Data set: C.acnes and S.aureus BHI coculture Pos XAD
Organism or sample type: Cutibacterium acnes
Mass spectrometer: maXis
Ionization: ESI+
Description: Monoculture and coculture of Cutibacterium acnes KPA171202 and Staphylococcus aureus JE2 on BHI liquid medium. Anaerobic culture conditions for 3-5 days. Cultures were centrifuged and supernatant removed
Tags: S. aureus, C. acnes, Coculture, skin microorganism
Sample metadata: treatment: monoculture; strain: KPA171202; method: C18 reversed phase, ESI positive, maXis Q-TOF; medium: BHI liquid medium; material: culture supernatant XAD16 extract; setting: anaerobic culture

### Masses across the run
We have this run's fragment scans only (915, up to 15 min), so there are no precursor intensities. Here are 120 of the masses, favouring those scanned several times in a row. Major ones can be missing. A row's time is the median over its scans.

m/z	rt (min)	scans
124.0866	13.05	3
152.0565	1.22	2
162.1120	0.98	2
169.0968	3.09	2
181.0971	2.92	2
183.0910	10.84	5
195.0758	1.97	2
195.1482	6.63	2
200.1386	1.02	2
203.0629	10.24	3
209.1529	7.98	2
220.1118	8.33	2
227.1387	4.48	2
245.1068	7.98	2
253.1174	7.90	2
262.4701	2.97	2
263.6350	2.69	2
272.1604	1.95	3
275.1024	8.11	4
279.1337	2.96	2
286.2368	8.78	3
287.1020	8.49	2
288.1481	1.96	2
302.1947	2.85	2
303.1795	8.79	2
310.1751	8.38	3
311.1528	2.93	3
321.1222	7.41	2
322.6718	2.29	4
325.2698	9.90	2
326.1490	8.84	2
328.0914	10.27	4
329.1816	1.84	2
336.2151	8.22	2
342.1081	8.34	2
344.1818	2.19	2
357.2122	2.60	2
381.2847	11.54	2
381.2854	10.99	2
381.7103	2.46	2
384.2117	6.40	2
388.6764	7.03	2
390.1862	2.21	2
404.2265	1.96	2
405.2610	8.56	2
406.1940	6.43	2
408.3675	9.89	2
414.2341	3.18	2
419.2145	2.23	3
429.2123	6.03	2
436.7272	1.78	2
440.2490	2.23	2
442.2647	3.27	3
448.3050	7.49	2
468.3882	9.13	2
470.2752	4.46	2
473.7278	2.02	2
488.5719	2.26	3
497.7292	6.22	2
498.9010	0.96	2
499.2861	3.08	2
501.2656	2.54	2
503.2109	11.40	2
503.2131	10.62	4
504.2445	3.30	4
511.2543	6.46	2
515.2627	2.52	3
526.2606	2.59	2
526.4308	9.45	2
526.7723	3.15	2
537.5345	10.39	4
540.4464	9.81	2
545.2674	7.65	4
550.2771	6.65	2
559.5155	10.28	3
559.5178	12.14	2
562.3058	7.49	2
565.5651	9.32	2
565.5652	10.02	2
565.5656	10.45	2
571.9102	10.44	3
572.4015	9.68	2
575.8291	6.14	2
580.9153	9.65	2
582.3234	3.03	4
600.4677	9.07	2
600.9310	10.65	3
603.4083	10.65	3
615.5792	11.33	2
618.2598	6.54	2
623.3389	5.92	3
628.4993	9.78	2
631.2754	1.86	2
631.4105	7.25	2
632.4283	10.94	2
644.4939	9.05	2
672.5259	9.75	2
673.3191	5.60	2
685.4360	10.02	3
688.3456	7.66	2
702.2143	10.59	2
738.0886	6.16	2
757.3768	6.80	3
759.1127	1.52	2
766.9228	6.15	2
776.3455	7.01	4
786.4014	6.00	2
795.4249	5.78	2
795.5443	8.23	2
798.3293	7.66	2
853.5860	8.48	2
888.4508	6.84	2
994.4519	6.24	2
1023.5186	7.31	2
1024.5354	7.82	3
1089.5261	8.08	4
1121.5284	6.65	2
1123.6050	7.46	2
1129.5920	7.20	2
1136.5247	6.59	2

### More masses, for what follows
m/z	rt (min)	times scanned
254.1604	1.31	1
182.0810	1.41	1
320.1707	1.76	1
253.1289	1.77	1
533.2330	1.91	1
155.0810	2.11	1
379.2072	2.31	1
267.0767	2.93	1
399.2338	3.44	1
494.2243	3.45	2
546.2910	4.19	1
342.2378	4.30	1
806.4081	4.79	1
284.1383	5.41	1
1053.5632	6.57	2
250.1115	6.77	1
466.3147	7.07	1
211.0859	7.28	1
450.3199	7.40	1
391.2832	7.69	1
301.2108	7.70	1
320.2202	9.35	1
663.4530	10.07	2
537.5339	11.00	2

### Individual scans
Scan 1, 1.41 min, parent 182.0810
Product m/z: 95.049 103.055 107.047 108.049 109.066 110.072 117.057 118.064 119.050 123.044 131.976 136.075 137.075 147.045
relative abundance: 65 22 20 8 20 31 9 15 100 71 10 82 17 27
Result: Best structure, with high confidence: Tyrosine, NC(Cc1ccc(O)cc1)C(=O)O (C9H11NO3, [M+H]+).
Assigned peaks: 147.045: C9H7O2+ | 136.075: C8H10NO+ tyrosine immonium | 123.044: C7H7O2+ | 119.050: C8H7O+ | 118.064: C8H8N+ | 109.066: C7H9O+ (*Cc1ccc(O)cc1) | 95.049: C6H7O+ (*c1ccc(O)cc1)
Chance of each structure for C9H11NO3 [M+H]+: Tyrosine, NC(Cc1ccc(O)cc1)C(=O)O 0.95 | not listed 0.05

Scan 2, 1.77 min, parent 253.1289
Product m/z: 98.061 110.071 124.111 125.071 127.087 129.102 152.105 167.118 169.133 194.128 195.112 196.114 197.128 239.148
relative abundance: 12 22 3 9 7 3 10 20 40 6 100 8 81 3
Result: [M+H]+ of C11H16N4O3; a weak lead is Pro-His, O=C(O)C(Cc1cnc[nH]1)NC(=O)C1CCCN1 or something close to it.
Assigned peaks: 197.128: C10H17N2O2+ | 195.112: C10H15N2O2+ | 194.128: C10H16N3O+ | 169.133: C9H17N2O+ | 167.118: C9H15N2O+ | 152.105: C7H12N4+• | 127.087: C6H11N2O+ | 125.071: C6H9N2O+ | 110.071: C5H8N3+ | 98.061: C5H8NO+
Chance of each structure for C11H16N4O3 [M+H]+: Pro-His, O=C(O)C(Cc1cnc[nH]1)NC(=O)C1CCCN1 0.39 | Histidylproline, NC(Cc1c[nH]cn1)C(=O)N1CCCC1C(=O)O 0.06 | not listed 0.55

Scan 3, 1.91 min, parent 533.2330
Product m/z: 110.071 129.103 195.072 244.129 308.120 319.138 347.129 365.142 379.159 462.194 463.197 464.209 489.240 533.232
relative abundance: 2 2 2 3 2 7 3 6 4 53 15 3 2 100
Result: Likely CC(NC(=O)C1CCCN1C(=O)CNC(=O)C1CC(O)CN1C(=O)C1CCCN1C(=O)CN)C(=O)O or a close isomer (C22H34N6O8, [M+Na]+).
Assigned peaks: 533.232: C22H34N6NaO8+ precursor | 462.194: C19H29N5NaO7+

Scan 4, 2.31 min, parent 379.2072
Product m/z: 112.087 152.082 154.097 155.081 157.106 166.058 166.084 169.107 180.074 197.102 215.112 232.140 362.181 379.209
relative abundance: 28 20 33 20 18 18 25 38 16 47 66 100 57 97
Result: Likely Arg-Gly-Phe, NC(N)=NCCCC(N)C(=O)NCC(=O)NC(Cc1ccccc1)C(=O)O or a close isomer (C17H26N6O4, [M+H]+). Class: Polypeptides.
Assigned peaks: 379.209: C17H27N6O4+ precursor | 362.181: C17H24N5O4+ | 232.140: C8H18N5O3+ | 197.102: C8H13N4O2+ | 169.107: C7H13N4O+ | 166.084: C7H10N4O+• | 155.081: C7H11N2O2+ | 154.097: C7H12N3O+ | 152.082: C7H10N3O+ | 112.087: C5H10N3+

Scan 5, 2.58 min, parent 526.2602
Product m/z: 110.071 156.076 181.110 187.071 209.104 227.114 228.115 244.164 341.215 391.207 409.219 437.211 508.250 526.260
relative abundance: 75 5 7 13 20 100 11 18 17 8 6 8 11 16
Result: [M+H]+ of C22H35N7O8; a weak lead is CC(C)CC(NC(=O)CNC(=O)C(N)CCC(=O)O)C(=O)NC(Cc1cnc[nH]1)C(=O)NC(C)C(=O)O or something close to it.
Assigned peaks: 526.260: C22H36N7O8+ precursor | 508.250: C22H34N7O7+ | 409.219: C18H29N6O5+ | 341.215: C11H29N6O6+ | 244.164: C11H22N3O3+ | 227.114: C9H15N4O3+ | 209.104: C11H15NO3+• | 187.071: C7H11N2O4+ | 156.076: C6H10N3O2+ | 110.071: C5H8N3+
Chance of each structure for C22H35N7O8 [M+H]+: CC(C)CC(NC(=O)CNC(=O)C(N)CCC(=O)O)C(=O)NC(Cc1cnc[nH]1)C(=O)NC(C)C(=O)O 0.24 | CCC(C)C(NC(=O)CNC(=O)C(N)CCC(=O)O)C(=O)NC(Cc1cnc[nH]1)C(=O)NC(C)C(=O)O (in silico) 0.03 | not listed 0.73

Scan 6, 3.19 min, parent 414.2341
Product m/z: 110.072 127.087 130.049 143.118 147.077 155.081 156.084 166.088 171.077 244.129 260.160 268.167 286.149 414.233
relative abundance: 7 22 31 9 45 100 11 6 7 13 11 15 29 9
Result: [M+H]+ of C18H31N5O6; a weak lead is CC(C)CC(NC(=O)CNC(=O)C1CCCN1)C(=O)NC(CCC(N)=O)C(=O)O or something close to it. Class: Polypeptides.
Assigned peaks: 414.233: C18H32N5O6+ precursor | 260.160: C11H22N3O4+ | 244.129: C10H18N3O4+ | 155.081: C7H11N2O2+ | 147.077: C5H11N2O3+ | 143.118: C7H15N2O+ | 130.049: C5H8NO3+ | 127.087: C6H11N2O+
Chance of each structure for C18H31N5O6 [M+H]+: CC(C)CC(NC(=O)CNC(=O)C1CCCN1)C(=O)NC(CCC(N)=O)C(=O)O 0.19 | CCC(C)C(NC(=O)CNC(=O)C1CCCN1)C(=O)NC(CCC(N)=O)C(=O)O (in silico) 0.05 | not listed 0.76

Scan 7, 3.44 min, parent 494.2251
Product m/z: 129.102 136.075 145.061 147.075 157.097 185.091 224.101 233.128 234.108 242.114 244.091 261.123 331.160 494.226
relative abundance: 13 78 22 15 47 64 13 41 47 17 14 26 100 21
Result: [M+H]+ of C22H31N5O8; a weak lead is CC(NC(=O)CNC(=O)C(CO)NC(=O)C1CCCN1C(=O)C(N)Cc1ccc(O)cc1)C(=O)O or something close to it. Class: Polypeptides.
Assigned peaks: 494.226: C22H32N5O8+ precursor | 331.160: C13H23N4O6+ | 261.123: C14H17N2O3+ | 242.114: C10H16N3O4+ | 234.108: C8H16N3O5+ | 233.128: C13H17N2O2+ | 185.091: C8H13N2O3+ | 157.097: C7H13N2O2+ | 145.061: C5H9N2O3+ | 136.075: C8H10NO+ | 129.102: C6H13N2O+

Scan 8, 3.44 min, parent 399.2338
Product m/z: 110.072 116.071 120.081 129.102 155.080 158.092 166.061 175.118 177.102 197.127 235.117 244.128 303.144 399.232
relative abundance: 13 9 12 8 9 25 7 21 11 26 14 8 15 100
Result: [M+H]+ of C17H30N6O5; a weak lead is Pyroglutamylisoleucylarginine, CCC(C)C(NC(=O)C1CCC(=O)N1)C(=O)NC(CCCN=C(N)N)C(=O)O or something close to it.
Assigned peaks: 399.232: C17H31N6O5+ precursor | 303.144: C15H19N4O3+ | 244.128: C8H16N6O3+• | 197.127: C10H17N2O2+ | 177.102: C10H13N2O+ | 166.061: C7H8N3O2+ | 158.092: C6H12N3O2+ | 129.102: C6H13N2O+ | 120.081: C8H10N+ | 116.071: C5H10NO2+ | 110.072: C5H8N3+

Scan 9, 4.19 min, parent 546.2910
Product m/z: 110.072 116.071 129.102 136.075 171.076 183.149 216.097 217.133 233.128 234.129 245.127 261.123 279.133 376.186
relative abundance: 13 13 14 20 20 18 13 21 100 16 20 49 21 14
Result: [M+H]+ of C27H39N5O7; a weak lead is CC(N)C(=O)NC(C(=O)N1CCCC1C(=O)NC(Cc1ccc(O)cc1)C(=O)N1CCCC1C(=O)O)C(C)C or something close to it.
Assigned peaks: 376.186: C19H26N3O5+ | 279.133: C14H19N2O4+ | 261.123: C14H17N2O3+ | 245.127: C12H15N5O+• | 233.128: C13H17N2O2+ | 217.133: C13H17N2O+ | 216.097: C8H14N3O4+ | 183.149: C10H19N2O+ | 171.076: C7H11N2O3+ | 136.075: C8H10NO+ | 129.102: C6H13N2O+ | 116.071: C5H10NO2+ | 110.072: C5H8N3+

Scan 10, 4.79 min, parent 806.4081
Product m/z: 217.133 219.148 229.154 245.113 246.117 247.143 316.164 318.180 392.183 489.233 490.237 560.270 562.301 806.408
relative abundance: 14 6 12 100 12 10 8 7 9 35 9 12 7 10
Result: [M+H]+ of C41H55N7O10; a weak lead is CC(NC(=O)C(NC(=O)C(N)Cc1ccccc1)C(C)C)C(=O)N1CCCC1C(=O)NC(Cc1ccccc1)C(=O)N1CCCC1C(=O)NC(CCC(=O)O)C(=O)O or something close to it.
Assigned peaks: 806.408: C41H56N7O10+ precursor | 560.270: C27H38N5O8+ | 489.233: C24H33N4O7+ | 316.164: C17H22N3O3+ | 247.143: C14H19N2O2+ | 245.113: C10H17N2O5+ | 229.154: C11H21N2O3+ | 219.148: C13H19N2O+ | 217.133: C13H17N2O+

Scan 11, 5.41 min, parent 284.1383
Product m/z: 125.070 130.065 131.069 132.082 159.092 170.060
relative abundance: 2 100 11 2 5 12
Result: cyclo(L-Trp-L-Pro), C16H17N3O2, [M+H]+, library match (level 2). SMILES O=C1NC(Cc2c[nH]c3ccccc23)C(=O)N2CCCC12 Isomers are not excluded.
Assigned peaks: 170.060: C11H8NO+ | 159.092: C10H11N2+ tryptophan immonium | 130.065: C9H8N+ indolylmethyl (quinolinium) | 125.070: C6H9N2O+

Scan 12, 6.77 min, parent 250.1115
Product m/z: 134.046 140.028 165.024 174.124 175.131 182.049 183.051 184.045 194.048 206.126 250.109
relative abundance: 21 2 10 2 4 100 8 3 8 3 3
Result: Tentatively N-(3-methylbut-2-enyl)-2-methylsulfanyl-7H-purin-6-amine, CSc1nc(NCC=C(C)C)c2[nH]cnc2n1 (C11H15N5S, [M+H]+). This scan alone may not settle the call.
Assigned peaks: 250.109: C11H16N5S+ precursor | 182.049: C6H8N5S+ | 134.046: C5H4N5+
Chance of each structure for C11H15N5S [M+H]+: N-(3-methylbut-2-enyl)-2-methylsulfanyl-7H-purin-6-amine, CSc1nc(NCC=C(C)C)c2[nH]cnc2n1 0.53 | not listed 0.47

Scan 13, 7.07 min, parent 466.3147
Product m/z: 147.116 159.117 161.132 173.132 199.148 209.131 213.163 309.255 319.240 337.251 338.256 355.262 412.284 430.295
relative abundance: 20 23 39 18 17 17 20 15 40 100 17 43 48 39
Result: C26H43NO6, seen as [M+H]+. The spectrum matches glycohyocholic acid, CC(CCC(=O)NCC(=O)O)C1CCC2C3C(O)C(O)C4CC(O)CCC4(C)C3CCC12C (MSI level 2).
Assigned peaks: 430.295: C26H40NO4+ | 412.284: C26H38NO3+ | 355.262: C24H35O2+ | 337.251: C24H33O+ | 213.163: C16H21+ | 199.148: C15H19+ | 173.132: C13H17+ | 161.132: C12H17+ | 159.117: C12H15+

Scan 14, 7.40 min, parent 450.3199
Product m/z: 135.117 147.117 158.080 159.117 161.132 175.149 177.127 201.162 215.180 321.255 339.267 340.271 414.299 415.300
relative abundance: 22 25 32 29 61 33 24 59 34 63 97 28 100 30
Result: Tentatively Glycoursodeoxycholic acid, CC(CCC(=O)NCC(=O)O)C1CCC2C3C(O)CC4CC(O)CCC4(C)C3CCC12C (C26H43NO5, [M+H]+).
Assigned peaks: 414.299: C26H40NO3+ | 339.267: C24H35O+ | 215.180: C16H23+ | 177.127: C12H17O+ | 175.149: C13H19+ | 161.132: C12H17+ | 159.117: C12H15+ | 158.080: C7H12NO3+ | 147.117: C11H15+ | 135.117: C10H15+
Chance of each structure for C26H43NO5 [M+H]+: Glycoursodeoxycholic acid, CC(CCC(=O)NCC(=O)O)C1CCC2C3C(O)CC4CC(O)CCC4(C)C3CCC12C 0.53 | glycodeoxycholic acid, CC(CCC(=O)NCC(=O)O)C1CCC2C3CCC4CC(O)CCC4(C)C3CC(O)C12C 0.03 | not listed 0.44

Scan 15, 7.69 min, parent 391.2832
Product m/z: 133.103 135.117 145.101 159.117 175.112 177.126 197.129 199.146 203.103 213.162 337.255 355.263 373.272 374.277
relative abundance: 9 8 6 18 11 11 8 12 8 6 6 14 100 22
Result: [M+H]+ of C24H38O4; a weak lead is CC(CCC(=O)O)C1CCC2C3CC(=O)C4CC(O)CCC4(C)C3CCC12C or something close to it.
Assigned peaks: 373.272: C24H37O3+ | 355.263: C24H35O2+ | 175.112: C12H15O+ | 159.117: C12H15+ | 145.101: C11H13+ | 135.117: C10H15+
Chance of each structure for C24H38O4 [M+H]+: CC(CCC(=O)O)C1CCC2C3CC(=O)C4CC(O)CCC4(C)C3CCC12C 0.27 | 3a,7k-chenodeoxy-cholic-acid, CC(CCC(=O)O)C1CCC2C3C(=O)CC4CC(O)CCC4(C)C3CCC12C 0.06 | 3beta-Hydroxy-11-oxo-5beta-cholan-24-oic Acid, CC(CCC(=O)O)C1CCC2C3CCC4CC(O)CCC4(C)C3C(=O)CC12C 0.04 | not listed 0.63

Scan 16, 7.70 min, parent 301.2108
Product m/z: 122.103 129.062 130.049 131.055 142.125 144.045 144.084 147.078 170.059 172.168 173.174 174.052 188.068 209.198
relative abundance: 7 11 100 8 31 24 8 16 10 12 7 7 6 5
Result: [M+H]+ of C15H28N2O4; a weak lead is Gln-C10:0, CCCCCCCCCC(=O)NC(CCC(N)=O)C(=O)O or something close to it.
Assigned peaks: 172.168: C10H22NO+ | 130.049: C5H8NO3+
Chance of each structure for C15H28N2O4 [M+H]+: Gln-C10:0, CCCCCCCCCC(=O)NC(CCC(N)=O)C(=O)O 0.35 | not listed 0.65

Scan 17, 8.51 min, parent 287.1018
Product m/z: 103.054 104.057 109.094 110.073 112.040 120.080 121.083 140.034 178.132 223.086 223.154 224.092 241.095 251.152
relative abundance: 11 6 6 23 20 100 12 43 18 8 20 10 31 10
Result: Tentatively O=C(NC(Cc1ccccc1)C(=O)O)c1ncccc1O (C15H14N2O4, [M+H]+).
Assigned peaks: 223.086: C14H11N2O+ | 140.034: C6H6NO3+ | 120.080: C8H10N+ | 112.040: C5H6NO2+ | 103.054: C8H7+
Chance of each structure for C15H14N2O4 [M+H]+: O=C(NC(Cc1ccccc1)C(=O)O)c1ncccc1O 0.56 | not listed 0.44

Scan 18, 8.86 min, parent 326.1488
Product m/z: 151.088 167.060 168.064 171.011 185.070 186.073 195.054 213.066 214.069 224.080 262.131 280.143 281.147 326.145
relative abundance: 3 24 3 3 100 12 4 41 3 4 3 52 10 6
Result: [M+H]+ of C18H19N3O3; a weak lead is CC(C)CC(NC(=O)c1cc2c(cn1)[nH]c1ccccc12)C(=O)O or something close to it.
Assigned peaks: 280.143: C17H18N3O+ | 213.066: C12H9N2O2+ | 185.070: C11H9N2O+ | 167.060: C11H7N2+

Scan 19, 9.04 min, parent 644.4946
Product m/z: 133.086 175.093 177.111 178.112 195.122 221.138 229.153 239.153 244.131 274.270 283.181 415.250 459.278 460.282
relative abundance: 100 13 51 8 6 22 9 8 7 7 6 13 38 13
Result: [M+NH4]+ of C32H66O11; a weak lead is CCCCCCCCCCCCOCCOCCOCCOCCOCCOCCOCCOCCOCCOCCO or something close to it. This scan alone may not settle the call.
Assigned peaks: 459.278: C20H43O11+ | 221.138: C10H21O5+ | 195.122: C8H19O5+ | 133.086: C6H13O3+

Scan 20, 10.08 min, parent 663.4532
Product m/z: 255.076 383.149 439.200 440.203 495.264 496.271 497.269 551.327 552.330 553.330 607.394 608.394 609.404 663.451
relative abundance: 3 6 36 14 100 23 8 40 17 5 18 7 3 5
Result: Neutral formula C42H63O4P ([M+H]+); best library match Tris(2,4-di-tert-butylphenyl)phosphate, SMILES CC(C)(C)c1ccc(OP(=O)(Oc2ccc(C(C)(C)C)cc2C(C)(C)C)Oc2ccc(C(C)(C)C)cc2C(C)(C)C)c(C(C)(C)C)c1.
Assigned peaks: 663.451: C42H64O4P+ precursor | 551.327: C34H48O4P+ | 496.271: C30H41O4P+• | 495.264: C30H40O4P+

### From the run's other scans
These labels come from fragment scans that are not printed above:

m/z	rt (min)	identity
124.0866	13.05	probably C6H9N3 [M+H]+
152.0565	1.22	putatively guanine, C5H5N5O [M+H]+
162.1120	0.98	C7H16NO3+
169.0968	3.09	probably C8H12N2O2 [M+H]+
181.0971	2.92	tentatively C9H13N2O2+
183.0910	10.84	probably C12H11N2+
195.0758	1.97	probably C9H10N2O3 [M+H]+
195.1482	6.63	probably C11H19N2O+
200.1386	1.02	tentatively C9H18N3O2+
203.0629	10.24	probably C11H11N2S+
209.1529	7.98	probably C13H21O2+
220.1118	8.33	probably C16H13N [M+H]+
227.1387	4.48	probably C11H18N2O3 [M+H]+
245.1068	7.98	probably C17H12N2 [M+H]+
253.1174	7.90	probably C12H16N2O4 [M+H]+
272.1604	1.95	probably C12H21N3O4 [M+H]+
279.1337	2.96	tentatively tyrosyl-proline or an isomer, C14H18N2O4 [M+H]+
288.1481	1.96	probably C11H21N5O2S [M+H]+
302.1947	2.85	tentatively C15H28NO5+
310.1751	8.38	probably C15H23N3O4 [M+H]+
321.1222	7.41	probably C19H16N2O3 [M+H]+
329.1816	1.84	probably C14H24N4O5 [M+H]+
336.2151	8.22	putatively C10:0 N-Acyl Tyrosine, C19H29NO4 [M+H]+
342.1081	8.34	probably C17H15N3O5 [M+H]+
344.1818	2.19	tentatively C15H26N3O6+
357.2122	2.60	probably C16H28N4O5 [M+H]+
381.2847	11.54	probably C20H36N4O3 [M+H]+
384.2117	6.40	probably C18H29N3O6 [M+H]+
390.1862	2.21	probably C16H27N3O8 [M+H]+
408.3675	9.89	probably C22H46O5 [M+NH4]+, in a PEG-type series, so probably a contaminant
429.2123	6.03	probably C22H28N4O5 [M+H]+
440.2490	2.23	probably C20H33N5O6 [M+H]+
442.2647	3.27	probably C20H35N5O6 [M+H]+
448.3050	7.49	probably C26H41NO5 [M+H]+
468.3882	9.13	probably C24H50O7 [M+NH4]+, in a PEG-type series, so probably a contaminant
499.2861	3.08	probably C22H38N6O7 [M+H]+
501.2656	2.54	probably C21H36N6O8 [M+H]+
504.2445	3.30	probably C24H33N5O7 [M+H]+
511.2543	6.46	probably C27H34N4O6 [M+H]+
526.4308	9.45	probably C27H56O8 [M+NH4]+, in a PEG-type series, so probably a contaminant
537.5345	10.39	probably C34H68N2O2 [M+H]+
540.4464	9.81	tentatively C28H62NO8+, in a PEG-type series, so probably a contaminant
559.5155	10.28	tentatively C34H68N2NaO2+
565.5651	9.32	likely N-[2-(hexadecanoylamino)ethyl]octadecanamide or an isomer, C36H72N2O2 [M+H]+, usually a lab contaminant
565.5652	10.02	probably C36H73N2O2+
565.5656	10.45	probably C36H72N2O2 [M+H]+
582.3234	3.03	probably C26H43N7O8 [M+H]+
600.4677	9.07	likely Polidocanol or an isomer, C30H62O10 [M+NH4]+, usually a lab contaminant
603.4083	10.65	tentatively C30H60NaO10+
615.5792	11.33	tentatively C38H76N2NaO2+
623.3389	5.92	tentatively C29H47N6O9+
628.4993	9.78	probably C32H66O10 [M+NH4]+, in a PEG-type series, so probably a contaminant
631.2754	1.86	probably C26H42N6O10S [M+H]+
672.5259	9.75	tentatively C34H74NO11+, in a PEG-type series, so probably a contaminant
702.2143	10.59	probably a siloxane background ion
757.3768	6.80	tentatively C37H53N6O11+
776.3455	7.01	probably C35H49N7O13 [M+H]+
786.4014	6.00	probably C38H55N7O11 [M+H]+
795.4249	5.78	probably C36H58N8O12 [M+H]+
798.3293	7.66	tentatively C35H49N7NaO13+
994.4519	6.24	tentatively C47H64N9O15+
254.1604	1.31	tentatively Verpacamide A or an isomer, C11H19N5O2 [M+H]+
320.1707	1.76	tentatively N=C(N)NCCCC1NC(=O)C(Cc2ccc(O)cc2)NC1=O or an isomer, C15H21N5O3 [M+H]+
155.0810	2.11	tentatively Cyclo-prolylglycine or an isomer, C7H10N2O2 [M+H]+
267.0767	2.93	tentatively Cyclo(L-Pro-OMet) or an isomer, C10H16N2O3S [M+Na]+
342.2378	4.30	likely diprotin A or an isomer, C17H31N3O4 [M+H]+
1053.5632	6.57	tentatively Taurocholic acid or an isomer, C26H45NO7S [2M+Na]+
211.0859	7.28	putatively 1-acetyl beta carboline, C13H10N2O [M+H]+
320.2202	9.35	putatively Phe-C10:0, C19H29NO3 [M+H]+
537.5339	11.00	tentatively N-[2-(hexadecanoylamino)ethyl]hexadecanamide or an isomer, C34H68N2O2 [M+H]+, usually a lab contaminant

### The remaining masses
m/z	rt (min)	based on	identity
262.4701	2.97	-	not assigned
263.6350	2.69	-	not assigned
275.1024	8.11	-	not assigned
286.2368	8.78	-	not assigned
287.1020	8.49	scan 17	tentatively O=C(NC(Cc1ccccc1)C(=O)O)c1ncccc1O, C15H14N2O4 [M+H]+
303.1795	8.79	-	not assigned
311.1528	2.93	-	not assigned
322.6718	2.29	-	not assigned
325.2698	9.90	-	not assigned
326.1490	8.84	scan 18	tentatively CC(C)CC(NC(=O)c1cc2c(cn1)[nH]c1ccccc12)C(=O)O or an isomer, C18H19N3O3 [M+H]+
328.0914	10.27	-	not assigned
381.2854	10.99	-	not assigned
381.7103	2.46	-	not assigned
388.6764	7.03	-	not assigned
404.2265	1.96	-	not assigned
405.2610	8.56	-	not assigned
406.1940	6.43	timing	probably [M+Na]+ of the molecule that gives 384.2117 (C18H29N3O6)
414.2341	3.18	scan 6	tentatively CC(C)CC(NC(=O)CNC(=O)C1CCCN1)C(=O)NC(CCC(N)=O)C(=O)O or an isomer, C18H31N5O6 [M+H]+
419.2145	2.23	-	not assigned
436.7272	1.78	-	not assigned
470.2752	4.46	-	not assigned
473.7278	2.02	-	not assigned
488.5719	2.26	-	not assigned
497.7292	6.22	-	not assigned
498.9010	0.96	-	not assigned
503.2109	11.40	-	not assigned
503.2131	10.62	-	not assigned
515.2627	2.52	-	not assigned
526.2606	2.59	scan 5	tentatively CC(C)CC(NC(=O)CNC(=O)C(N)CCC(=O)O)C(=O)NC(Cc1cnc[nH]1)C(=O)NC(C)C(=O)O or an isomer, C22H35N7O8 [M+H]+
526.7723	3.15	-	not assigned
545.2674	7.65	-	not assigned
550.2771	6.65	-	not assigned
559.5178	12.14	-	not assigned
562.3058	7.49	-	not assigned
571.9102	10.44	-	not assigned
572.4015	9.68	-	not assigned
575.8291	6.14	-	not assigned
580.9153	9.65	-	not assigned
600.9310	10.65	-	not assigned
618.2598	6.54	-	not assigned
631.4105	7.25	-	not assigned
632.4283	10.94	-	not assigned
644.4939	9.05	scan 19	tentatively CCCCCCCCCCCCOCCOCCOCCOCCOCCOCCOCCOCCOCCOCCO or an isomer, C32H66O11 [M+NH4]+, usually a lab contaminant
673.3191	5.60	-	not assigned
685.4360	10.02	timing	probably [M+Na]+ of the molecule that gives 663.4530 (putatively Tris(2,4-di-tert-butylphenyl)phosphate), usually a lab contaminant
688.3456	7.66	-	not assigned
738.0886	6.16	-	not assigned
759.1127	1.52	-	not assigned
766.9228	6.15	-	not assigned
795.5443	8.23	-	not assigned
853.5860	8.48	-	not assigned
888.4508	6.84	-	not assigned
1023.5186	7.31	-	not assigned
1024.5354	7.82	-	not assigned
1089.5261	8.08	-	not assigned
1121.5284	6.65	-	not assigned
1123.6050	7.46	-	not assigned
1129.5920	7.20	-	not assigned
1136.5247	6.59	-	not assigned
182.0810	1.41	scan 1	Tyrosine, C9H11NO3 [M+H]+
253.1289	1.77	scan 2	tentatively Pro-His or an isomer, C11H16N4O3 [M+H]+
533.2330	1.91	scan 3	likely CC(NC(=O)C1CCCN1C(=O)CNC(=O)C1CC(O)CN1C(=O)C1CCCN1C(=O)CN)C(=O)O or an isomer, C22H34N6O8 [M+Na]+
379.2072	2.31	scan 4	likely Arg-Gly-Phe or an isomer, C17H26N6O4 [M+H]+
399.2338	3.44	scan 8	tentatively Pyroglutamylisoleucylarginine or an isomer, C17H30N6O5 [M+H]+
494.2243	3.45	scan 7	tentatively CC(NC(=O)CNC(=O)C(CO)NC(=O)C1CCCN1C(=O)C(N)Cc1ccc(O)cc1)C(=O)O or an isomer, C22H31N5O8 [M+H]+
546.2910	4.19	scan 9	tentatively CC(N)C(=O)NC(C(=O)N1CCCC1C(=O)NC(Cc1ccc(O)cc1)C(=O)N1CCCC1C(=O)O)C(C)C or an isomer, C27H39N5O7 [M+H]+
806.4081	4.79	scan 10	tentatively CC(NC(=O)C(NC(=O)C(N)Cc1ccccc1)C(C)C)C(=O)N1CCCC1C(=O)NC(Cc1ccccc1)C(=O)N1CCCC1C(=O)NC(CCC(=O)O)C(=O)O or an isomer, C41H55N7O10 [M+H]+
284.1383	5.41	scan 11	putatively cyclo(L-Trp-L-Pro), C16H17N3O2 [M+H]+
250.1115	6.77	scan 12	tentatively N-(3-methylbut-2-enyl)-2-methylsulfanyl-7H-purin-6-amine, C11H15N5S [M+H]+
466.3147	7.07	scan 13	putatively glycohyocholic acid, C26H43NO6 [M+H]+
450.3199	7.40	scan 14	tentatively Glycoursodeoxycholic acid, C26H43NO5 [M+H]+
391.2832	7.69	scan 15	tentatively CC(CCC(=O)O)C1CCC2C3CC(=O)C4CC(O)CCC4(C)C3CCC12C or an isomer, C24H38O4 [M+H]+
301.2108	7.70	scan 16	tentatively Gln-C10:0 or an isomer, C15H28N2O4 [M+H]+
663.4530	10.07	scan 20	putatively Tris(2,4-di-tert-butylphenyl)phosphate, C42H63O4P [M+H]+, usually a lab contaminant

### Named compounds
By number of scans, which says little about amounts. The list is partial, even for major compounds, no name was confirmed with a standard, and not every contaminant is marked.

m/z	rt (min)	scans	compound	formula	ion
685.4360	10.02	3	putatively Tris(2,4-di-tert-butylphenyl)phosphate, usually a lab contaminant	C42H63O4P	probably [M+Na]+
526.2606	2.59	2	tentatively CC(C)CC(NC(=O)CNC(=O)C(N)CCC(=O)O)C(=O)NC(Cc1cnc[nH]1)C(=O)NC(C)C(=O)O or an isomer	C22H35N7O8	[M+H]+
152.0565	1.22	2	putatively guanine	C5H5N5O	[M+H]+
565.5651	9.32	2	likely N-[2-(hexadecanoylamino)ethyl]octadecanamide or an isomer, usually a lab contaminant	C36H72N2O2	[M+H]+
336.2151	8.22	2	putatively C10:0 N-Acyl Tyrosine	C19H29NO4	[M+H]+
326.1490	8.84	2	tentatively CC(C)CC(NC(=O)c1cc2c(cn1)[nH]c1ccccc12)C(=O)O or an isomer	C18H19N3O3	[M+H]+
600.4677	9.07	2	likely Polidocanol or an isomer, usually a lab contaminant	C30H62O10	[M+NH4]+
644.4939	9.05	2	tentatively CCCCCCCCCCCCOCCOCCOCCOCCOCCOCCOCCOCCOCCOCCO or an isomer, usually a lab contaminant	C32H66O11	[M+NH4]+
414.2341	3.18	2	tentatively CC(C)CC(NC(=O)CNC(=O)C1CCCN1)C(=O)NC(CCC(N)=O)C(=O)O or an isomer	C18H31N5O6	[M+H]+
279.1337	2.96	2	tentatively tyrosyl-proline or an isomer	C14H18N2O4	[M+H]+
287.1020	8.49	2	tentatively O=C(NC(Cc1ccccc1)C(=O)O)c1ncccc1O	C15H14N2O4	[M+H]+
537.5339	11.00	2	tentatively N-[2-(hexadecanoylamino)ethyl]hexadecanamide or an isomer, usually a lab contaminant	C34H68N2O2	[M+H]+
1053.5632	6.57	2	tentatively Taurocholic acid or an isomer	C26H45NO7S	[2M+Na]+
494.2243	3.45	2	tentatively CC(NC(=O)CNC(=O)C(CO)NC(=O)C1CCCN1C(=O)C(N)Cc1ccc(O)cc1)C(=O)O or an isomer	C22H31N5O8	[M+H]+
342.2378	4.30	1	likely diprotin A or an isomer	C17H31N3O4	[M+H]+
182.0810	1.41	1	Tyrosine	C9H11NO3	[M+H]+
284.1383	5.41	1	putatively cyclo(L-Trp-L-Pro)	C16H17N3O2	[M+H]+
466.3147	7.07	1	putatively glycohyocholic acid	C26H43NO6	[M+H]+
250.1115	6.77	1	tentatively N-(3-methylbut-2-enyl)-2-methylsulfanyl-7H-purin-6-amine	C11H15N5S	[M+H]+
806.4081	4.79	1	tentatively CC(NC(=O)C(NC(=O)C(N)Cc1ccccc1)C(C)C)C(=O)N1CCCC1C(=O)NC(Cc1ccccc1)C(=O)N1CCCC1C(=O)NC(CCC(=O)O)C(=O)O or an isomer	C41H55N7O10	[M+H]+
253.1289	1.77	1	tentatively Pro-His or an isomer	C11H16N4O3	[M+H]+
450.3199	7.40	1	tentatively Glycoursodeoxycholic acid	C26H43NO5	[M+H]+
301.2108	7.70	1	tentatively Gln-C10:0 or an isomer	C15H28N2O4	[M+H]+
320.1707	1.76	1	tentatively N=C(N)NCCCC1NC(=O)C(Cc2ccc(O)cc2)NC1=O or an isomer	C15H21N5O3	[M+H]+
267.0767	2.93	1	tentatively Cyclo(L-Pro-OMet) or an isomer	C10H16N2O3S	[M+Na]+
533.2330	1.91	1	likely CC(NC(=O)C1CCCN1C(=O)CNC(=O)C1CC(O)CN1C(=O)C1CCCN1C(=O)CN)C(=O)O or an isomer	C22H34N6O8	[M+Na]+
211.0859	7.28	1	putatively 1-acetyl beta carboline	C13H10N2O	[M+H]+
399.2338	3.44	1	tentatively Pyroglutamylisoleucylarginine or an isomer	C17H30N6O5	[M+H]+
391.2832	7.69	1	tentatively CC(CCC(=O)O)C1CCC2C3CC(=O)C4CC(O)CCC4(C)C3CCC12C or an isomer	C24H38O4	[M+H]+
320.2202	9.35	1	putatively Phe-C10:0	C19H29NO3	[M+H]+
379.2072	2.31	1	likely Arg-Gly-Phe or an isomer	C17H26N6O4	[M+H]+
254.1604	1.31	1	tentatively Verpacamide A or an isomer	C11H19N5O2	[M+H]+
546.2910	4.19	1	tentatively CC(N)C(=O)NC(C(=O)N1CCCC1C(=O)NC(Cc1ccc(O)cc1)C(=O)N1CCCC1C(=O)O)C(C)C or an isomer	C27H39N5O7	[M+H]+
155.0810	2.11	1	tentatively Cyclo-prolylglycine or an isomer	C7H10N2O2	[M+H]+